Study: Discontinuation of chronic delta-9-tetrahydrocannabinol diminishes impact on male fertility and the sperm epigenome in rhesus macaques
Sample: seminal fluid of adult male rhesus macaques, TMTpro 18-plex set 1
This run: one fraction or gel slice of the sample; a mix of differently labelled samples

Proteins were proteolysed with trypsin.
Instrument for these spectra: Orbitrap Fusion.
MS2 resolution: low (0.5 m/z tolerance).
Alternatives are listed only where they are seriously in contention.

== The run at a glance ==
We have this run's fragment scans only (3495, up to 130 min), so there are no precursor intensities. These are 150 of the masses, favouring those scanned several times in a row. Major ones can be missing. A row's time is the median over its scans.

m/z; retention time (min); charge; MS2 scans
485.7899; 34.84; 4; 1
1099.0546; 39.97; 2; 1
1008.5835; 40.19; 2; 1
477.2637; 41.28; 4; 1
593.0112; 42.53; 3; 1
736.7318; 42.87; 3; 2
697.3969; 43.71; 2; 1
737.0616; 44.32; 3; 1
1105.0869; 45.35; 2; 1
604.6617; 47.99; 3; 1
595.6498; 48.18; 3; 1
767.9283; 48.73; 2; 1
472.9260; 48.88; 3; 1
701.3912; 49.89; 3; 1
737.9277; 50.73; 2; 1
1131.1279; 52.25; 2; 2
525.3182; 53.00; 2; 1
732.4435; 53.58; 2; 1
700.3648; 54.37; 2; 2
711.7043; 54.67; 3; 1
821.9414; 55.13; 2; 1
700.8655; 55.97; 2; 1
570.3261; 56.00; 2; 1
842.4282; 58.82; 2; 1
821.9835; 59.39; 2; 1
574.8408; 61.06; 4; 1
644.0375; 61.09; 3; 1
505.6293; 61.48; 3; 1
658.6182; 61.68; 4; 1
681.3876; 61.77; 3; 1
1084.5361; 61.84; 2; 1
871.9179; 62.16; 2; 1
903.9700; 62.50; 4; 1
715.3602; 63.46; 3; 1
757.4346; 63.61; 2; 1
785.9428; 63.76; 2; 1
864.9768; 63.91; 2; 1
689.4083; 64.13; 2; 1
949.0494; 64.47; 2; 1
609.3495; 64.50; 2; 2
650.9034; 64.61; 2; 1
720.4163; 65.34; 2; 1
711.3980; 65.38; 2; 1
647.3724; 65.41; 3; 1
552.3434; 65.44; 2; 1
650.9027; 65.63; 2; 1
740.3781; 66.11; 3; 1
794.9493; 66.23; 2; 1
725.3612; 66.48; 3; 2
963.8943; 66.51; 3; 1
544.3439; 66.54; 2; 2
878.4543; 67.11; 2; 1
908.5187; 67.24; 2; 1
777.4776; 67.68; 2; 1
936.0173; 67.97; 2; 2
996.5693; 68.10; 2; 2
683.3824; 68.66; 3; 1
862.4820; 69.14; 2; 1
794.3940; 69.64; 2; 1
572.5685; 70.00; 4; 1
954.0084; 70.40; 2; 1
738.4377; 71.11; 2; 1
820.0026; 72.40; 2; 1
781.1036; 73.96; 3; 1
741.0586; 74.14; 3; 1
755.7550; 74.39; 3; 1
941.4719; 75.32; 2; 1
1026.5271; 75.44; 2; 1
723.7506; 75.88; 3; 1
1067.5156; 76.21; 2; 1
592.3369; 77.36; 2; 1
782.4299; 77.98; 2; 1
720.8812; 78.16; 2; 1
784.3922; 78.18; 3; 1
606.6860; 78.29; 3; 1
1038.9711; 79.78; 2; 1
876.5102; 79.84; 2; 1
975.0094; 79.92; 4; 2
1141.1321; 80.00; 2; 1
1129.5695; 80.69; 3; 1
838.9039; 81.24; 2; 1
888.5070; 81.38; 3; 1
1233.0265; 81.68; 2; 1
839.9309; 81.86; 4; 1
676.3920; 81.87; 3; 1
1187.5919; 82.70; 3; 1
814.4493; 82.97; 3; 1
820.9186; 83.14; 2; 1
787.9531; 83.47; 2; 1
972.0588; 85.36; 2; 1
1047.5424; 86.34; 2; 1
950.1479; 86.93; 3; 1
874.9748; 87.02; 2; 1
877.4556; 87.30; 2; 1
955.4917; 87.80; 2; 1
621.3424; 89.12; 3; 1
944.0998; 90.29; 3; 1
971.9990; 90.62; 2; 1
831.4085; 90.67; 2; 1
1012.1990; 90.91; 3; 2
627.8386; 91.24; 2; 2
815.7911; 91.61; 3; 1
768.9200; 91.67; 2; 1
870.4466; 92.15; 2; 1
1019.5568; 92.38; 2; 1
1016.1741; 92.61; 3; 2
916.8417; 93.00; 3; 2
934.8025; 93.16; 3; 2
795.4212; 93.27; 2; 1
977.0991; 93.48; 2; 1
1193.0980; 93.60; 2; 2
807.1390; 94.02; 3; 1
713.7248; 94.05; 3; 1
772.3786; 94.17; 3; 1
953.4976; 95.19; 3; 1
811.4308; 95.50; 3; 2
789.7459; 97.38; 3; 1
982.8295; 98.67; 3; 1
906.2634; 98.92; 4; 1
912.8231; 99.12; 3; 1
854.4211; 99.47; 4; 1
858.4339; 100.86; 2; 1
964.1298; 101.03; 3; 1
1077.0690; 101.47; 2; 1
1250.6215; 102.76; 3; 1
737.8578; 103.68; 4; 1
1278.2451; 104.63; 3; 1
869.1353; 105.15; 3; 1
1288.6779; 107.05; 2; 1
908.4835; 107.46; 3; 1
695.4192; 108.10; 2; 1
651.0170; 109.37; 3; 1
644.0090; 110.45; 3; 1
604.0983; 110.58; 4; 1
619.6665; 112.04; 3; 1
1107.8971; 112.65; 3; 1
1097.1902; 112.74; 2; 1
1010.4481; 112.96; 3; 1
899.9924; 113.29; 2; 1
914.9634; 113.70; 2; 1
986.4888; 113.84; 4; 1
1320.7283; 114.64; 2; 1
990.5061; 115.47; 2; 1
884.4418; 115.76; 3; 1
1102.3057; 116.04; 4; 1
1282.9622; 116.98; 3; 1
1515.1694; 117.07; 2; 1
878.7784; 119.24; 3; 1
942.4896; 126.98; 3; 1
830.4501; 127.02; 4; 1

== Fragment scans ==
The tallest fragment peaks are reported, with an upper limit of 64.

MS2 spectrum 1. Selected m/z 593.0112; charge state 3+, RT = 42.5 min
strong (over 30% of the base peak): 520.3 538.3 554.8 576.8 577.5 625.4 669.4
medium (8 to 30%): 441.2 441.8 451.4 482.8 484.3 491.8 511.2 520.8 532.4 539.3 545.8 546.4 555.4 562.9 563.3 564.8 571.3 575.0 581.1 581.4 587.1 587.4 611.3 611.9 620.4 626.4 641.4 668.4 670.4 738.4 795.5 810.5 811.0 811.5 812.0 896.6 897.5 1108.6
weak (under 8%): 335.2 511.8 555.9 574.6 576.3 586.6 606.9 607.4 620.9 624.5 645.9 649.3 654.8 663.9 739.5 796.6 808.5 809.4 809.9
Potential peptides:
  [+304.2071]-QVHPDTGISSK[+304.2071] (confidence 99%)
Source protein: Histone H2B (EGK_01208, G7MGF0)
Identified fragments:
| m/z | ion |
|---|---|
| 451.4 | y1 |
| 538.3 | y2 |
| 625.4 | y3 |
| 738.4 | y4 |
| 795.5 | y5 |
| 896.6 | y6 |
| 1108.6 | y8 |
| 554.8 | y8++ |
| 532.4 | b2 |
| 669.4 | b3 |
| 335.2 | b3++ |
| 441.2 | b5++ |
| 491.8 | b6++ |
| 520.3 | b7++ |
| 576.8 | b8++ |
| 620.4 | b9++ |
| 607.4 | y3-H2O |
| 482.8 | b6-H2O++ |
| 611.3 | b9-H2O++ |
| 641.4 | a3 |
| 587.1 | p-H2O+++ |
| 539.3 | y2 iso1 |
| 626.4 | y3 iso1 |
| 670.4 | b3 iso1 |
| 739.5 | y4 iso1 |
| 796.6 | y5 iso1 |
| 897.5 | y6 iso1 |

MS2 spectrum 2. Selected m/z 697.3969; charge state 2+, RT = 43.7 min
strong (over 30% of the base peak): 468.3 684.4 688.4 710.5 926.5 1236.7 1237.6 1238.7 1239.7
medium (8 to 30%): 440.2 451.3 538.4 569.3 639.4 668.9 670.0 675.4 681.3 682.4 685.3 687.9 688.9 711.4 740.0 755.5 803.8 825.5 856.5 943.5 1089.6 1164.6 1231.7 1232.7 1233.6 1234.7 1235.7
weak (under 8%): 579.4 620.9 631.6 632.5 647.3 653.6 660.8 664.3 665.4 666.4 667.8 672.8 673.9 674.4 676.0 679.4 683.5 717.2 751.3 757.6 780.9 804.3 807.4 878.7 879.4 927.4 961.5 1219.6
Potential peptides:
  [+304.2071]-YTDATSK[+304.2071] (confidence 99%)
Source protein: DnaJ homolog subfamily C member 3 (DNAJC3, A0A1D5Q2M0)
Identified fragments:
| m/z | ion |
|---|---|
| 451.3 | y1 |
| 538.4 | y2 |
| 639.4 | y3 |
| 710.5 | y4 |
| 825.5 | y5 |
| 926.5 | y6 |
| 468.3 | b1 |
| 569.3 | b2 |
| 684.4 | b3 |
| 755.5 | b4 |
| 856.5 | b5 |
| 943.5 | b6 |
| 807.4 | y5-H2O |
| 440.2 | a1 |
| 688.4 | p-H2O++ |
| 685.3 | b3 iso1 |
| 711.4 | y4 iso1 |
| 927.4 | y6 iso1 |

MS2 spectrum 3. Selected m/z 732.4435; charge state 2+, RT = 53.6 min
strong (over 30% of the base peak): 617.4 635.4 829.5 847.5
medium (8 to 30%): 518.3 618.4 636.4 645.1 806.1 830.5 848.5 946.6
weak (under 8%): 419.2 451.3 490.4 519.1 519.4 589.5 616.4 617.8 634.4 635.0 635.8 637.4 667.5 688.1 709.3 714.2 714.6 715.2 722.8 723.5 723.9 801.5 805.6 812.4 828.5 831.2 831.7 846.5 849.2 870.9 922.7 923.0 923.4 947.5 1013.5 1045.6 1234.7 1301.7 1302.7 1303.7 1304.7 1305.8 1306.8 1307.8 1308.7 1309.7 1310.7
Potential peptides:
  [+304.2071]-NVVPDPSK[+304.2071] (confidence 99%)
Source protein: N(4)-(Beta-N-acetylglucosaminyl)-L-asparaginase (AGA, H9EXP4)
Identified fragments:
| m/z | ion |
|---|---|
| 451.3 | y1 |
| 635.4 | y3 |
| 847.5 | y5 |
| 946.6 | y6 |
| 1045.6 | y7 |
| 419.2 | b1 |
| 518.3 | b2 |
| 617.4 | b3 |
| 829.5 | b5 |
| 589.5 | a3 |
| 723.5 | p-H2O++ |
| 848.5 | y5 iso1 |
| 947.5 | y6 iso1 |

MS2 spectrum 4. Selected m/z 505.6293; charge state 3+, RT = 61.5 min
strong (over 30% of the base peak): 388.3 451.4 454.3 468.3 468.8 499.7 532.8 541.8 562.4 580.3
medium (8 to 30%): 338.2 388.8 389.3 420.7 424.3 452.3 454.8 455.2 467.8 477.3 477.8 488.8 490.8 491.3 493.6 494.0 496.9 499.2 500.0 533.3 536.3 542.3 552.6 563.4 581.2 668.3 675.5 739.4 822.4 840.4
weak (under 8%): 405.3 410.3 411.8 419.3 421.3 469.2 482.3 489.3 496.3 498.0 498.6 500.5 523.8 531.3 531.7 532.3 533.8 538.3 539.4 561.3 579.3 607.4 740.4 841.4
Potential peptides:
  [+304.2071]-AEGLM[+15.9949]LEK[+304.2071] (confidence 90%)
Source protein: Anoctamin (ANO3, A0A1D5QIZ7)
Identified fragments:
| m/z | ion |
|---|---|
| 451.4 | y1 |
| 580.3 | y2 |
| 840.4 | y4 |
| 420.7 | y4++ |
| 562.4 | b3 |
| 338.2 | b4++ |
| 822.4 | b5 |
| 468.3 | b6++ |
| 532.8 | b7++ |
| 477.3 | y5++ or a2 |
| 675.5 | b4 or y3-H2O |
| 499.7 | p-H2O+++ |
| 452.3 | y1 iso1 |
| 563.4 | b3 iso1 |
| 581.2 | y2 iso1 |
| 841.4 | y4 iso1 |

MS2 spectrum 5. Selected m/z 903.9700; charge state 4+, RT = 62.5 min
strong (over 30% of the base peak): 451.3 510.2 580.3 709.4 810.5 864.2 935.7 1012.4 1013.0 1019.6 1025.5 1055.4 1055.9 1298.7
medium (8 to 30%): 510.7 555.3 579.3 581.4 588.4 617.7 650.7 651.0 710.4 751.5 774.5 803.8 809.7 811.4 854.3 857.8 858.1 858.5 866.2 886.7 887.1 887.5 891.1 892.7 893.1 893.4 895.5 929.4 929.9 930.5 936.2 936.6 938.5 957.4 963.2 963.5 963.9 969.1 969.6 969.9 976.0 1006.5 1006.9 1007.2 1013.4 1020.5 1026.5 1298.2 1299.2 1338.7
Potential peptides:
  [+304.2071]-LHYGENGVQK[+304.2071]DVSQSSSYSQTEEK[+304.2071] (confidence 99%)
Source protein: Semenogelin II (A0A5F8AN13)
Identified fragments:
| m/z | ion |
|---|---|
| 451.3 | y1 |
| 580.3 | y2 |
| 709.4 | y3 |
| 810.5 | y4 |
| 938.5 | y5 |
| 1025.5 | y6 |
| 1298.2 | y18++ |
| 555.3 | b2 |
| 510.2 | b6++ |
| 1338.7 | b19++ |
| 581.4 | y2 iso1 |
| 710.4 | y3 iso1 |
| 811.4 | y4 iso1 |
| 1026.5 | y6 iso1 |

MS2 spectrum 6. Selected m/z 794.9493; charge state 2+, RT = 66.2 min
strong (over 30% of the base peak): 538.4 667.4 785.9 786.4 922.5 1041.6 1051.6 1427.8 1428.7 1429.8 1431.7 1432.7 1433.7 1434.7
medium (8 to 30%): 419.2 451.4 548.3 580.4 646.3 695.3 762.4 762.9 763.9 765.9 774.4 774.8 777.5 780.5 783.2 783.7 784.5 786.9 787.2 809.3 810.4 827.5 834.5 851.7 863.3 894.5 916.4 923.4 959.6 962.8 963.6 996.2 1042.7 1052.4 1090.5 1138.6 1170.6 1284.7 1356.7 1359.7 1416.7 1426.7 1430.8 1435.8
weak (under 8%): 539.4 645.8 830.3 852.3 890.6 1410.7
Potential peptides:
  [+304.2071]-NEFNLESK[+304.2071] (confidence 99%)
Source protein: small monomeric GTPase (RAB11B, A0A5F7Z7J0)
Identified fragments:
| m/z | ion |
|---|---|
| 451.4 | y1 |
| 538.4 | y2 |
| 780.5 | y4 |
| 894.5 | y5 |
| 1041.6 | y6 |
| 1170.6 | y7 |
| 419.2 | b1 |
| 548.3 | b2 |
| 695.3 | b3 |
| 809.3 | b4 |
| 922.5 | b5 |
| 1051.6 | b6 |
| 1138.6 | b7 |
| 667.4 | y3 or a3 |
| 785.9 | p-H2O++ |
| 539.4 | y2 iso1 |
| 810.4 | b4 iso1 |
| 923.4 | b5 iso1 |
| 1042.7 | y6 iso1 |
| 1052.4 | b6 iso1 |

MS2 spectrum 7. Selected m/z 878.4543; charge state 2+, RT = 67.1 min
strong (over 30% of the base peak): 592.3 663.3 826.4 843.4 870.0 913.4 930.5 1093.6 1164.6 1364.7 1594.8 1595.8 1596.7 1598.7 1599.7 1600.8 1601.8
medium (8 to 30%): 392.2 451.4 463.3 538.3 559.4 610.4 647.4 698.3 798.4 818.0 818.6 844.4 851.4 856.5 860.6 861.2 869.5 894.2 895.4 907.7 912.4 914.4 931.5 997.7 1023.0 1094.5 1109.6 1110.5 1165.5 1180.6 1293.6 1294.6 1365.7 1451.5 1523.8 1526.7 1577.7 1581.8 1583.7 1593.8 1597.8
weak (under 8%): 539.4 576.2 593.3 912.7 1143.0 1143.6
Potential peptides:
  [+304.2071]-SAEAYSPVANTWR (confidence 99%)
Source protein: Kelch-like protein 10 (KLHL10, G7NIJ7)
Identified fragments:
| m/z | ion |
|---|---|
| 576.2 | y4 |
| 647.4 | y5 |
| 843.4 | y7 |
| 930.5 | y8 |
| 1093.6 | y9 |
| 1164.6 | y10 |
| 1293.6 | y11 |
| 1364.7 | y12 |
| 392.2 | b1 |
| 463.3 | b2 |
| 592.3 | b3 |
| 663.3 | b4 |
| 826.4 | b5 |
| 913.4 | b6 |
| 1109.6 | b8 |
| 1180.6 | b9 |
| 1581.8 | b12 |
| 895.4 | b6-H2O |
| 798.4 | a5 |
| 869.5 | p-H2O++ |
| 593.3 | b3 iso1 |
| 844.4 | y7 iso1 |
| 914.4 | b6 iso1 |
| 931.5 | y8 iso1 |
| 1094.5 | y9 iso1 |
| 1110.5 | b8 iso1 |
| 1165.5 | y10 iso1 |
| 1365.7 | y12 iso1 |

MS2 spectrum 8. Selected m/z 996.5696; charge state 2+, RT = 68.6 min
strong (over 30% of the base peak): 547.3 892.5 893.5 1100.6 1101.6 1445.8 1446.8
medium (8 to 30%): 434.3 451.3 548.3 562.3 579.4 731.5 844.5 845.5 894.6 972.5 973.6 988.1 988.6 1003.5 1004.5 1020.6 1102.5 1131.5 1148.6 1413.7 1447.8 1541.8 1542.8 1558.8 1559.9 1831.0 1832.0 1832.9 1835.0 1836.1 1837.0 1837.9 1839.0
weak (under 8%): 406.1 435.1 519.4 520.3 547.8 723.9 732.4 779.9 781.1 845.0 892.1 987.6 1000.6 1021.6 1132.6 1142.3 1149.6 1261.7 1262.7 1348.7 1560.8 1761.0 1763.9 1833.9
Potential peptides:
  [+304.2071]-ELPSLQQPSEQK[+304.2071] (confidence 99%)
Source protein: Extracellular matrix protein 1 (ECM1, A0A5K1UPK1)
Identified fragments:
| m/z | ion |
|---|---|
| 451.3 | y1 |
| 579.4 | y2 |
| 892.5 | y5 |
| 1020.6 | y6 |
| 1148.6 | y7 |
| 1261.7 | y8 |
| 1348.7 | y9 |
| 1445.8 | y10 |
| 723.9 | y10++ |
| 1558.8 | y11 |
| 779.9 | y11++ |
| 434.3 | b1 |
| 547.3 | b2 |
| 731.5 | b4 |
| 844.5 | b5 |
| 972.5 | b6 |
| 1100.6 | b7 |
| 1413.7 | b10 |
| 1541.8 | b11 |
| 562.3 | y2-NH3 |
| 1003.5 | y6-NH3 |
| 1131.5 | y7-NH3 |
| 406.1 | a1 |
| 519.4 | a2 |
| 987.6 | p-H2O++ |
| 435.1 | b1 iso1 |
| 732.4 | b4 iso1 |
| 893.5 | y5 iso1 |
| 973.6 | b6 iso1 |
| 1004.5 | y6-NH3 iso1 |
| 1021.6 | y6 iso1 |
| 1101.6 | b7 iso1 |
| 1132.6 | y7-NH3 iso1 |
| 1149.6 | y7 iso1 |
| 1446.8 | y10 iso1 |
| 1542.8 | b11 iso1 |
| 1559.9 | y11 iso1 |

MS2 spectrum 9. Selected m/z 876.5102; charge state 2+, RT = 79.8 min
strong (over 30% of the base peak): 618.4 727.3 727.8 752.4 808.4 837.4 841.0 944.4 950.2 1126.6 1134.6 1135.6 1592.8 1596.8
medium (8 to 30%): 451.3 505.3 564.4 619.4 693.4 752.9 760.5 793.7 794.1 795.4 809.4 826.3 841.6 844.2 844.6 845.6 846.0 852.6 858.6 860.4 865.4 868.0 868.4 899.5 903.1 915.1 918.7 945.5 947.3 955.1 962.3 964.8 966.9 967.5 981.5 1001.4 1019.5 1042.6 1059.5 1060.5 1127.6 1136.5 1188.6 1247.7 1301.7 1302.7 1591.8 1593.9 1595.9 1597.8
Potential peptides:
  [+304.2071]-SLLPNDDELK[+304.2071] (confidence 99%)
Source protein: Peptide-N(4)-(N-acetyl-beta-glucosaminyl)asparagine amidase (NGLY1, I0FTB6)
Identified fragments:
| m/z | ion |
|---|---|
| 451.3 | y1 |
| 564.4 | y2 |
| 693.4 | y3 |
| 808.4 | y4 |
| 1134.6 | y7 |
| 1247.7 | y8 |
| 505.3 | b2 |
| 618.4 | b3 |
| 944.4 | b6 |
| 1059.5 | b7 |
| 1188.6 | b8 |
| 1301.7 | b9 |
| 1019.5 | y6-H2O |
| 619.4 | b3 iso1 |
| 945.5 | b6 iso1 |
| 1060.5 | b7 iso1 |
| 1135.6 | y7 iso1 |

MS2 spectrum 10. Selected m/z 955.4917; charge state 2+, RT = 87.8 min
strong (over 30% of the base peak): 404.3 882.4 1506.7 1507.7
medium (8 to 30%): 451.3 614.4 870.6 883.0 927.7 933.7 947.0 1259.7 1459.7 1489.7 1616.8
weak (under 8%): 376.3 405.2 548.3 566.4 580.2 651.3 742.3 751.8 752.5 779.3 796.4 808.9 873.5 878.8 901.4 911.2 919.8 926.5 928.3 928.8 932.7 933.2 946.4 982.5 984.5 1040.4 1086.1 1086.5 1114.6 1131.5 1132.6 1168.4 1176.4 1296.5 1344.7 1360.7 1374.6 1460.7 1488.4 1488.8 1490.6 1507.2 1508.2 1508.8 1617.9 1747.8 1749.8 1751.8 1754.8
Potential peptides:
  [+304.2071]-VPLQQNFQDNQFQ (confidence 99%)
Source protein: Lipocalin 2 (LCN2, H9H4D4)
Identified fragments:
| m/z | ion |
|---|---|
| 651.3 | y5 |
| 779.3 | y6 |
| 926.5 | y7 |
| 1040.4 | y8 |
| 1168.4 | y9 |
| 1296.5 | y10 |
| 1506.7 | y12 |
| 404.3 | b1 |
| 614.4 | b3 |
| 870.6 | b5 |
| 984.5 | b6 |
| 1131.5 | b7 |
| 1259.7 | b8 |
| 1374.6 | b9 |
| 1488.8 | b10 |
| 1616.8 | b11 |
| 1489.7 | y12-NH3 |
| 1114.6 | b7-NH3 |
| 376.3 | a1 |
| 1132.6 | b7 iso1 |
| 1490.6 | y12-NH3 iso1 |
| 1617.9 | b11 iso1 |

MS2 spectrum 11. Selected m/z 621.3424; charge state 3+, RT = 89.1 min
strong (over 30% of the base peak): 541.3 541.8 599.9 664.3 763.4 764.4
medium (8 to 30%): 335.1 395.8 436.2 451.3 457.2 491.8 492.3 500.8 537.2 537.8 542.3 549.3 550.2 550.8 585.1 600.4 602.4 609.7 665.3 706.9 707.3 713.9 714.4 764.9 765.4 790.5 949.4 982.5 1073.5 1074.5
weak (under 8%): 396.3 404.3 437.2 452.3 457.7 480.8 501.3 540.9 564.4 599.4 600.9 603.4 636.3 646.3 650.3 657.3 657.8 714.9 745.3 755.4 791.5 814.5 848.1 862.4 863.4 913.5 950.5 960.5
Potential peptides:
  [+304.2071]-VPTPDVSVVDLTC[+57.0215]R (confidence 99%)
Source protein: Glyceraldehyde-3-phosphate dehydrogenase (GAPDHS, F6Q1J4)
Identified fragments:
| m/z | ion |
|---|---|
| 335.1 | y2 |
| 436.2 | y3 |
| 549.3 | y4 |
| 664.3 | y5 |
| 763.4 | y6 |
| 862.4 | y7 |
| 949.4 | y8 |
| 404.3 | b1 |
| 602.4 | b3 |
| 814.5 | b5 |
| 913.5 | b6 |
| 500.8 | b7++ |
| 550.2 | b8++ |
| 599.9 | b9++ |
| 657.3 | b10++ |
| 713.9 | b11++ |
| 764.9 | b12++ |
| 646.3 | y5-H2O |
| 745.3 | y6-H2O |
| 982.5 | b7-H2O |
| 491.8 | b7-H2O++ |
| 541.3 | b8-H2O++ |
| 437.2 | y3 iso1 |
| 603.4 | b3 iso1 |
| 665.3 | y5 iso1 |
| 950.5 | y8 iso1 |

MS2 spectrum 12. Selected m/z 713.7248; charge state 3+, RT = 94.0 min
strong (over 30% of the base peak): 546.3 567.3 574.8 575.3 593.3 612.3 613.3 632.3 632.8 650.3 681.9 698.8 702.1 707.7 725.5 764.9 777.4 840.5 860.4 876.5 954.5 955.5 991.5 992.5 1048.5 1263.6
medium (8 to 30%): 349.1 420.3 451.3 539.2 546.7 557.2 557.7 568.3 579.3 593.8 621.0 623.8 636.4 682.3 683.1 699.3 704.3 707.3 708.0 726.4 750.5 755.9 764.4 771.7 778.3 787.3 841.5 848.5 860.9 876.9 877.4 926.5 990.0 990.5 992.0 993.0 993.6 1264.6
Potential peptides:
  [+304.2071]-DFPLVDGHNDLPQVLR (confidence 99%)
Source protein: Dipeptidase 3 (DPEP3, F7G4B9)
Identified fragments:
| m/z | ion |
|---|---|
| 612.3 | y5 |
| 725.5 | y6 |
| 840.5 | y7 |
| 954.5 | y8 |
| 546.3 | y9++ |
| 574.8 | y10++ |
| 1263.6 | y11 |
| 632.3 | y11++ |
| 681.9 | y12++ |
| 787.3 | y14++ |
| 860.4 | y15++ |
| 420.3 | b1 |
| 567.3 | b2 |
| 777.4 | b4 |
| 876.5 | b5 |
| 991.5 | b6 |
| 1048.5 | b7 |
| 593.3 | b8++ |
| 650.3 | b9++ |
| 764.9 | b11++ |
| 876.9 | b13++ |
| 926.5 | b14++ |
| 539.2 | a2 |
| 636.4 | a3 |
| 848.5 | a5 |
| 755.9 | b11-NH3++ or b11-H2O++ |
| 568.3 | b2 iso1 |
| 613.3 | y5 iso1 |
| 726.4 | y6 iso1 |
| 778.3 | b4 iso1 |
| 841.5 | y7 iso1 |
| 955.5 | y8 iso1 |
| 1264.6 | y11 iso1 |

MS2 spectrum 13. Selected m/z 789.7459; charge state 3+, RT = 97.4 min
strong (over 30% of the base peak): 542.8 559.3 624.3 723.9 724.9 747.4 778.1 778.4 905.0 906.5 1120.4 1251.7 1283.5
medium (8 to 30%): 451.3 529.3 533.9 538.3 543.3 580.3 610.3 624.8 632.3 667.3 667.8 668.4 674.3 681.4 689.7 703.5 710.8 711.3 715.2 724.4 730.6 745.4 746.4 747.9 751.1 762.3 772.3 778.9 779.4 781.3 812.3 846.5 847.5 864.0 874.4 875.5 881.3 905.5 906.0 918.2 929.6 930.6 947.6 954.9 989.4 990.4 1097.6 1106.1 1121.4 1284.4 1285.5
Potential peptides:
  [+304.2071]-TILLTTHYMDEADVLGDR (confidence 99%)
Source protein: ABC transporter domain-containing protein (A0A5F8AR55)
Identified fragments:
| m/z | ion |
|---|---|
| 559.3 | y5 |
| 674.3 | y6 |
| 874.4 | y8 |
| 989.4 | y9 |
| 1120.4 | y10 |
| 1283.5 | y11 |
| 710.8 | y12++ |
| 632.3 | b3 |
| 846.5 | b5 |
| 947.6 | b6 |
| 542.8 | b7++ |
| 624.3 | b8++ |
| 747.4 | b10++ |
| 847.5 | b12++ |
| 905.0 | b13++ |
| 954.9 | b14++ |
| 929.6 | b6-H2O |
| 745.4 | y7 or b4 |
| 812.3 | y14++ or b11++ |
| 930.6 | b6-H2O iso1 |
| 1121.4 | y10 iso1 |
| 1284.4 | y11 iso1 |

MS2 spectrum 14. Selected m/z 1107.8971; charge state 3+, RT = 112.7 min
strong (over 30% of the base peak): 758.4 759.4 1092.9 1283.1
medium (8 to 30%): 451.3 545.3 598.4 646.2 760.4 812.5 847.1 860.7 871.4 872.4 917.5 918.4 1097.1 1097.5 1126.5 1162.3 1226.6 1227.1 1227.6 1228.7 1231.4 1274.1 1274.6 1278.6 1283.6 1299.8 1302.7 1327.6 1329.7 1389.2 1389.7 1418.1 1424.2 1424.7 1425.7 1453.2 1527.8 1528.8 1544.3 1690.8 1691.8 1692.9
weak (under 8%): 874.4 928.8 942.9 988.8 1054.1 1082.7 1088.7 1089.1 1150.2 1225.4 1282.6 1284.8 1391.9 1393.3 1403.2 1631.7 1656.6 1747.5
Potential peptides:
  [+304.2071]-IAGQQDPGTELLYC[+57.0215]ENEDLIC[+57.0215]FK[+304.2071] (confidence 90%)
Source protein: Adenosine 5'-monophosphoramidase HINT3 (HINT3, A0A1D5QWF7)
Identified fragments:
| m/z | ion |
|---|---|
| 451.3 | y1 |
| 598.4 | y2 |
| 758.4 | y3 |
| 871.4 | y4 |
| 1228.7 | y7 |
| 1631.7 | y10 |
| 1126.5 | y15++ |
| 1453.2 | y22++ |
| 917.5 | b6 |
| 1527.8 | b12 |
| 1690.8 | b13 |
| 1226.6 | b19++ |
| 1283.1 | b20++ |
| 1082.7 | y6-NH3 |
| 1283.6 | b10-H2O |
| 759.4 | y3 iso1 |
| 872.4 | y4 iso1 |
| 918.4 | b6 iso1 |
| 1284.8 | b10-H2O iso1 |
| 1691.8 | b13 iso1 |

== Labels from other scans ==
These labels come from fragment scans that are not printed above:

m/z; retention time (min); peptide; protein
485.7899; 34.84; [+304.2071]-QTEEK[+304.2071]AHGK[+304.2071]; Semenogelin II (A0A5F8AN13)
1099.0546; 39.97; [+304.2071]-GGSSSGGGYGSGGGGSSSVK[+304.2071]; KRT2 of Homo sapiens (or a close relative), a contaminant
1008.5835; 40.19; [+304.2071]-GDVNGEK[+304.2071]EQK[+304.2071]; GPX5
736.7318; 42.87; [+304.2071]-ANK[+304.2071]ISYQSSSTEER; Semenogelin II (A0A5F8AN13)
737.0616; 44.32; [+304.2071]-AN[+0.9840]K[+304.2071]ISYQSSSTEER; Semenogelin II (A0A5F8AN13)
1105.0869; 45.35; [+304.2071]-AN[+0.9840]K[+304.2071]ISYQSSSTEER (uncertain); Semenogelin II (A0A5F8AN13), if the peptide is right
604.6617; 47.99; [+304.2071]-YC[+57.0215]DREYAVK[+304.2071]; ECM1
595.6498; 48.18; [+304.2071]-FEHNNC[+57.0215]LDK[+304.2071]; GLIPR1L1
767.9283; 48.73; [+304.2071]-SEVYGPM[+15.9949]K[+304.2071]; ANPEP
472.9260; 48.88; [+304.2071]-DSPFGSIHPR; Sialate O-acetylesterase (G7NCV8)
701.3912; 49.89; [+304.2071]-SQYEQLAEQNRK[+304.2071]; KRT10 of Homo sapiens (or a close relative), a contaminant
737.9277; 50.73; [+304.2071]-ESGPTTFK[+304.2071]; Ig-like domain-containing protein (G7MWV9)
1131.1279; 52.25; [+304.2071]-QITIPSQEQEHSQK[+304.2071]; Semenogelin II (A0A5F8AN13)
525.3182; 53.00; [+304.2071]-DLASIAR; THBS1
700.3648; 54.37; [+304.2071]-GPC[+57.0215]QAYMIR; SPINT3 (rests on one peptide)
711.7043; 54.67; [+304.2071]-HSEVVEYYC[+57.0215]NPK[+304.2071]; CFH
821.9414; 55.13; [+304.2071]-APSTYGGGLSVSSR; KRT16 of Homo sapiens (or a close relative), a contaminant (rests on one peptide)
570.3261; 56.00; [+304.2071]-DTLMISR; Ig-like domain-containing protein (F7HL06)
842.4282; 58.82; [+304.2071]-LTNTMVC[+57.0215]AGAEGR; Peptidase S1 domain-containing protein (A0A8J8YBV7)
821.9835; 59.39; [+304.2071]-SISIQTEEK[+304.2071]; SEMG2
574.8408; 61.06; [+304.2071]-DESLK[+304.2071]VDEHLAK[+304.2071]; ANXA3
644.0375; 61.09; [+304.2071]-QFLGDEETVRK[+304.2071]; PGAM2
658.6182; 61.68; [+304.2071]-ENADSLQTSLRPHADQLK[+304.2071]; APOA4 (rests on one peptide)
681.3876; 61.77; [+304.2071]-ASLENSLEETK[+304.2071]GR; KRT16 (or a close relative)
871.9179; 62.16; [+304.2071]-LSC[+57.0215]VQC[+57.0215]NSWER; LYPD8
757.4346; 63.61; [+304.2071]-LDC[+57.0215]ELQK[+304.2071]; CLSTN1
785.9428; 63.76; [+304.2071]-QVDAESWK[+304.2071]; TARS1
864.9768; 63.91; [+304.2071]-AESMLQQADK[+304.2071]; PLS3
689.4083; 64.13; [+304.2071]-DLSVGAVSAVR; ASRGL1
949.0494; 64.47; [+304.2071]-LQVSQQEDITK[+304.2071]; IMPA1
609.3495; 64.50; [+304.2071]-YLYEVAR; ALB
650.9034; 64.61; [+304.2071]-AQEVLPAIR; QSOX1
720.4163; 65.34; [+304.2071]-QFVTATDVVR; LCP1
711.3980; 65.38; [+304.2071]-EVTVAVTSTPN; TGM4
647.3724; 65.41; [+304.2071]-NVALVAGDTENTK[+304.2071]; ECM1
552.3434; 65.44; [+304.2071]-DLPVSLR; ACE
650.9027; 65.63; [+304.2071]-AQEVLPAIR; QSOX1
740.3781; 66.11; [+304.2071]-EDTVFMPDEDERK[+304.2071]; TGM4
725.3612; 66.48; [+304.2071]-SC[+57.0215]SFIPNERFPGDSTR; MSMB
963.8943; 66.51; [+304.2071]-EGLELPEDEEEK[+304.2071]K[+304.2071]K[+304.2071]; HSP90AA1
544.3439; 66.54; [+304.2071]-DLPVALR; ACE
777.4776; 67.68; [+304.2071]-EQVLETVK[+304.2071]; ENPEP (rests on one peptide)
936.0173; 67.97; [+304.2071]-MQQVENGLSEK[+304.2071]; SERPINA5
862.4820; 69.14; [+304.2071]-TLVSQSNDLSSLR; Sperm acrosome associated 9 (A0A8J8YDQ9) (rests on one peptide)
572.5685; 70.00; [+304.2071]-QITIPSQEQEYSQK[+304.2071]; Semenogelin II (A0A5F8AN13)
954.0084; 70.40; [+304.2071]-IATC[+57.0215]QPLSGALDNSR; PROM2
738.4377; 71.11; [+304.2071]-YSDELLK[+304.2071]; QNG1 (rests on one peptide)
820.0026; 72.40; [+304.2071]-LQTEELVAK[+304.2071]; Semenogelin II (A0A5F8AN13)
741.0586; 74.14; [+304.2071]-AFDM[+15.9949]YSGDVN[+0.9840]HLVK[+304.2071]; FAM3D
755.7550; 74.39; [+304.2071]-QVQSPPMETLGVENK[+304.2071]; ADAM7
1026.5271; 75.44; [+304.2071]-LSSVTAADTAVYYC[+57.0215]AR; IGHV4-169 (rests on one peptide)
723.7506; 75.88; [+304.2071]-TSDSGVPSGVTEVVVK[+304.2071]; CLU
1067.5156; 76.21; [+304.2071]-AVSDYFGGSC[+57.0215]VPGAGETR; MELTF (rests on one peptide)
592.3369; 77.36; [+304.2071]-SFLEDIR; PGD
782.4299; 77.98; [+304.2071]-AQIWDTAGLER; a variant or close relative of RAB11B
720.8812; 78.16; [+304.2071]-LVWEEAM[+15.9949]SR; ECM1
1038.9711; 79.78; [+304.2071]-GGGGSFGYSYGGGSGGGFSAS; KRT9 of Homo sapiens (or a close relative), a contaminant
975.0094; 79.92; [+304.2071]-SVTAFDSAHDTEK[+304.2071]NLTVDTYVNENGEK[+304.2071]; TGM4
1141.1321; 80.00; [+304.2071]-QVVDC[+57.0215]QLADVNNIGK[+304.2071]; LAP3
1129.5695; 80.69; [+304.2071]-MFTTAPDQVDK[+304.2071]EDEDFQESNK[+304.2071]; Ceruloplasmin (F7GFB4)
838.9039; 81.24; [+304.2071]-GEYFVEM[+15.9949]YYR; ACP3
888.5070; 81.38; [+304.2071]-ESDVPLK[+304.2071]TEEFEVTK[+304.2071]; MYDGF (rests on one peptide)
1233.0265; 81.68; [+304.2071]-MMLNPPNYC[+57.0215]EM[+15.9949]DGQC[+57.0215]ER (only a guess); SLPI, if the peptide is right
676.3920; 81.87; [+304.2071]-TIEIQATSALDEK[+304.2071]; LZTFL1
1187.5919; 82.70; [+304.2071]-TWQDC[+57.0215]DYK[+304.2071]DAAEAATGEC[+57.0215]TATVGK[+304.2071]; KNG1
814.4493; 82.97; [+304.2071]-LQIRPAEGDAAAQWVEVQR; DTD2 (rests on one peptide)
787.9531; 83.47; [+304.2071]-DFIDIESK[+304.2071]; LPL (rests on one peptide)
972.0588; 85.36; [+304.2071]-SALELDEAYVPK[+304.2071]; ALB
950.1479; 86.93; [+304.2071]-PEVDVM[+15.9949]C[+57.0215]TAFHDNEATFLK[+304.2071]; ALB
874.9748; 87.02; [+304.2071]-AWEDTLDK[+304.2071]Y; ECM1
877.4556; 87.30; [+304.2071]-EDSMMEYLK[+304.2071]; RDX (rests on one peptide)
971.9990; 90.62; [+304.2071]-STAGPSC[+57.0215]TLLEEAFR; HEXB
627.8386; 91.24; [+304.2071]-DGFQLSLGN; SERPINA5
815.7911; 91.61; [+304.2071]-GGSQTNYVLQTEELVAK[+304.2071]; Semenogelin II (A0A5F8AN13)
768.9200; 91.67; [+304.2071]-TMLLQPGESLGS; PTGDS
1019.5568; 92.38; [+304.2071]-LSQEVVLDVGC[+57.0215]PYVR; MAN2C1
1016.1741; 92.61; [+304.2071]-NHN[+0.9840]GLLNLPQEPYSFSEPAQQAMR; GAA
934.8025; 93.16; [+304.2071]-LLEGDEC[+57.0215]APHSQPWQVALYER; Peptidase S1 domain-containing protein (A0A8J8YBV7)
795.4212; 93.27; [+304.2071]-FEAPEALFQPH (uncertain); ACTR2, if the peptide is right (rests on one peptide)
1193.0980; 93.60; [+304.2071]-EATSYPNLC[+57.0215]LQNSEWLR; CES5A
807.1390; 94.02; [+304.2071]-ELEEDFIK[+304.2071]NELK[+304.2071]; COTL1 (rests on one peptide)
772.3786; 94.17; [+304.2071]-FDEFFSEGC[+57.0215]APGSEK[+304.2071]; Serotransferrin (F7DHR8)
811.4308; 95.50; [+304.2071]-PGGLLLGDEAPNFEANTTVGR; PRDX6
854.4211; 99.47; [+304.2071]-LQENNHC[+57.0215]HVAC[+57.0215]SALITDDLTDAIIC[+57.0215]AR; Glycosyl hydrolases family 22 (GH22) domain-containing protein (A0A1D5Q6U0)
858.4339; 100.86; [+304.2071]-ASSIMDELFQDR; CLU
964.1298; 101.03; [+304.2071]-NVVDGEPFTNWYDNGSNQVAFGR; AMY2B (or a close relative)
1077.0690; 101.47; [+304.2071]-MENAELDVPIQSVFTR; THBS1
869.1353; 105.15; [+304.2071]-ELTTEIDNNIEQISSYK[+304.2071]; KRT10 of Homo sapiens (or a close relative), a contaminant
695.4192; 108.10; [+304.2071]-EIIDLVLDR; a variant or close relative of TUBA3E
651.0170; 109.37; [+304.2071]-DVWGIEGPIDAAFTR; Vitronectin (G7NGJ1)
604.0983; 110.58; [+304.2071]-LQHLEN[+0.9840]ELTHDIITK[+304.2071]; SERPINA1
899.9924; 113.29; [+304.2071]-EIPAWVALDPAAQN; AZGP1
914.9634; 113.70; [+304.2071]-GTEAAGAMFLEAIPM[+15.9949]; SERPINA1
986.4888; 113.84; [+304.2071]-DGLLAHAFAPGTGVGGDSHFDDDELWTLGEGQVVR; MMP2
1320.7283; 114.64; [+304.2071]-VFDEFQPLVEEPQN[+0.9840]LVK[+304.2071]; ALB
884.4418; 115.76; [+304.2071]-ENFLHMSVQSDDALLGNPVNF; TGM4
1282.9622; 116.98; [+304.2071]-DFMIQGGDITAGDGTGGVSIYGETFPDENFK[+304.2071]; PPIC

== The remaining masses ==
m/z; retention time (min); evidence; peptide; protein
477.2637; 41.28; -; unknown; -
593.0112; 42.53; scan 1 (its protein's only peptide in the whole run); [+304.2071]-QVHPDTGISSK[+304.2071]; Histone H2B (G7MGF0) (rests on one peptide)
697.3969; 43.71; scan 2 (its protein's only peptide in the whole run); [+304.2071]-YTDATSK[+304.2071]; DNAJC3 (rests on one peptide)
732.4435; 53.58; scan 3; [+304.2071]-NVVPDPSK[+304.2071]; AGA
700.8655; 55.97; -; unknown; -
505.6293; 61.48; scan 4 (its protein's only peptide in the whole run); [+304.2071]-AEGLM[+15.9949]LEK[+304.2071]; ANO3 (rests on one peptide)
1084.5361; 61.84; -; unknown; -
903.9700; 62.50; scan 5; [+304.2071]-LHYGENGVQK[+304.2071]DVSQSSSYSQTEEK[+304.2071]; Semenogelin II (A0A5F8AN13)
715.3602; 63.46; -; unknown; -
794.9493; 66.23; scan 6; [+304.2071]-NEFNLESK[+304.2071]; RAB11B
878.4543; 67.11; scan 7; [+304.2071]-SAEAYSPVANTWR; KLHL10
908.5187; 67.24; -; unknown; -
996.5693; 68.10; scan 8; [+304.2071]-ELPSLQQPSEQK[+304.2071]; ECM1
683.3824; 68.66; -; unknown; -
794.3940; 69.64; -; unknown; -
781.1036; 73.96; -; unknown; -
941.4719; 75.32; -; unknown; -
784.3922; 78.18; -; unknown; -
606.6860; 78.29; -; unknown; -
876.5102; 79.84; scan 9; [+304.2071]-SLLPNDDELK[+304.2071]; NGLY1
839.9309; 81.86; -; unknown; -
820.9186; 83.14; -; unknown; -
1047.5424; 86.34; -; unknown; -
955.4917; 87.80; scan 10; [+304.2071]-VPLQQNFQDNQFQ; LCN2
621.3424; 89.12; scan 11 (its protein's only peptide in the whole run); [+304.2071]-VPTPDVSVVDLTC[+57.0215]R; GAPDHS (rests on one peptide)
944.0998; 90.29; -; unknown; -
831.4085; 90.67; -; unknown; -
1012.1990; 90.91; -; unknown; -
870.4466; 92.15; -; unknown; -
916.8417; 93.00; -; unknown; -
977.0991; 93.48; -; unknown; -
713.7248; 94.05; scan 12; [+304.2071]-DFPLVDGHNDLPQVLR; DPEP3
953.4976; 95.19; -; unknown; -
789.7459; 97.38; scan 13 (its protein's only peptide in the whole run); [+304.2071]-TILLTTHYMDEADVLGDR; ABC transporter domain-containing protein (A0A5F8AR55) (rests on one peptide)
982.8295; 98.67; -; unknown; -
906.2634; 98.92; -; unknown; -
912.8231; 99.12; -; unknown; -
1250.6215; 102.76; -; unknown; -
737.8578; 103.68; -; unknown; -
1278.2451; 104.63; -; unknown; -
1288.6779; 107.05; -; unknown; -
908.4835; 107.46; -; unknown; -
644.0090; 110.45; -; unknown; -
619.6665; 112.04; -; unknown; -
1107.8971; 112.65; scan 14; [+304.2071]-IAGQQDPGTELLYC[+57.0215]ENEDLIC[+57.0215]FK[+304.2071]; HINT3
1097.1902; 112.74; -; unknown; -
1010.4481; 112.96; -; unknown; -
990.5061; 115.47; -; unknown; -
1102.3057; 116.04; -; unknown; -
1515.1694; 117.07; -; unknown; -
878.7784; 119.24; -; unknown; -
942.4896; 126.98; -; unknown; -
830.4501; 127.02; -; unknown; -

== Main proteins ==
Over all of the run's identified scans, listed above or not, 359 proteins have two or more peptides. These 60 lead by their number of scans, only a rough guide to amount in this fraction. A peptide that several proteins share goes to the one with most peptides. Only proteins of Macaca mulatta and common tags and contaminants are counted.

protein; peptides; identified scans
Semenogelin II (A0A5F8AN13); 48; 142
Protein-glutamine gamma-glutamyltransferase 4 (TGM4, A0A5F8AHV0); 42; 106
Albumin (ALB, Q28522); 29; 69
Semenogelin-2 (SEMG2, Q95196); 25; 69
Extracellular matrix protein 1 (ECM1, A0A5K1UPK1); 19; 46
Alpha-1-antitrypsin (SERPINA1, F6U0C8); 11; 44
acid phosphatase (ACP3, F7FVP6); 9; 36
Prostate-specific antigen (KLK3, P33619); 9; 27
Lactotransferrin (LTF, F7BYZ5); 16; 25
Glutathione hydrolase (LOC700936, A0A5F7ZVA7); 13; 25
Prostaglandin-H2 D-isomerase (PTGDS, F7EEW0); 12; 24
Serpin family A member 5 (SERPINA5, A0A5F8AF89); 11; 22
Complement C3 (C3, H9EXI6); 11; 21
NPC intracellular cholesterol transporter 2 (EGK_18376, G7MYT1); 4; 17
IGHG1*03 (IGHG1, A0AA48P936); 3; 17
Peptidyl-prolyl cis-trans isomerase (PPIC, F7BC33); 3; 17
Complement component C7 (C7, A0A1D5Q0A8); 8; 16
Serpin domain-containing protein (EGK_18506, A0A5K1UMZ5); 7; 16
Serpin family F member 2 (SERPINF2, F7BTD3); 6; 16
Serotransferrin (TF, F7DHR8); 14; 14
Clusterin (CLU, A0A5F7ZJ02); 8; 14
Epididymal sperm-binding protein 1 (ELSPBP1, D1YSI4); 3; 14
Cation-independent mannose-6-phosphate receptor (IGF2R, F6RDI1); 10; 13
Ig-like domain-containing protein (F7HL06); 9; 13
Lipocalin 2 (LCN2, H9H4D4); 7; 13
Cystatin-C (CST3, O19092); 4; 13
WAP four-disulfide core domain protein 5 (SLPI, A0A5F7ZQ54); 8; 12
Complement factor H (CFH, H9H3P6); 7; 12
Lysozyme C (LYZ, P30201); 6; 12
Lysosomal alpha-glucosidase (GAA, F7AD90); 6; 12
Epididymal protein 3B (EDDM3B, F7G6N7); 4; 12
Lactoperoxidase (LPO, F7BAC5); 8; 11
Heat shock protein 90 alpha family class A member 1 (HSP90AA1, A0A5F8ARZ4); 9; 10
Glutaminyl-peptide cyclotransferase (QPCT, G7N9U7); 9; 10
Beta-hexosaminidase (HEXB, A0A5F7ZGX4); 8; 10
Beta-microseminoprotein (MSMB, P25142); 4; 10
phosphopyruvate hydratase (ENO1, A0A5F8A477); 4; 10
Heat shock 70 kDa protein 1-like (HSPA1L, F7CZ86); 7; 9
Phosphatidylethanolamine binding protein 4 (PEBP4, F6S0N0); 7; 9
Low-density lipoprotein receptor-related protein 2 (LRP2, A0A5F8ALS4); 7; 8
Aminopeptidase (ANPEP, F6VKN1); 7; 8
Phosphoglycerate kinase (PGK2, F7H0D2); 7; 8
Keratin, type I cytoskeletal 10 (KRT10, P13645, Homo sapiens), a common contaminant; 6; 8
Angiotensin-converting enzyme (ACE, A0A1D5R9B8); 6; 8
Thrombospondin-1 (THBS1, F6WIY2); 6; 8
N-sulfoglucosamine sulfohydrolase (SGSH, F7HHZ9); 6; 8
Fructose-bisphosphate aldolase (ALDOA, F6SYK0); 6; 8
Prominin 2 (PROM2, A0A5F8ALX6); 5; 8
Lymphocyte cytosolic protein 1 (LCP1, F7HQU5); 5; 8
Tubulin alpha chain (TUBA3E, F7H8S7); 5; 8
Cathepsin B (CTSB, A0A5F7ZQG5); 5; 8
Proteasome subunit alpha type (PSMA6, H9YZY1); 3; 8
Keratin, type II cytoskeletal 2 epidermal (KRT2, P35908, Homo sapiens), a common contaminant; 7; 7
Ectonucleotide pyrophosphatase/phosphodiesterase family member 3 (ENPP3, F6TH66); 7; 7
Endoplasmic reticulum chaperone BIP (HSPA5, F7C3R1); 7; 7
Cysteine rich secretory protein 3 (CRISP3, F7FY55); 7; 7
T-complex protein 1 subunit epsilon (CCT5, A0A1D5Q8I4); 6; 7
Actin, cytoplasmic 1 (ACTG1, F6TII3); 6; 7
Polypeptide N-acetylgalactosaminyltransferase (GALNT10, F7BKN0); 5; 7
Hemopexin (EGK_06541, G7NE15); 5; 7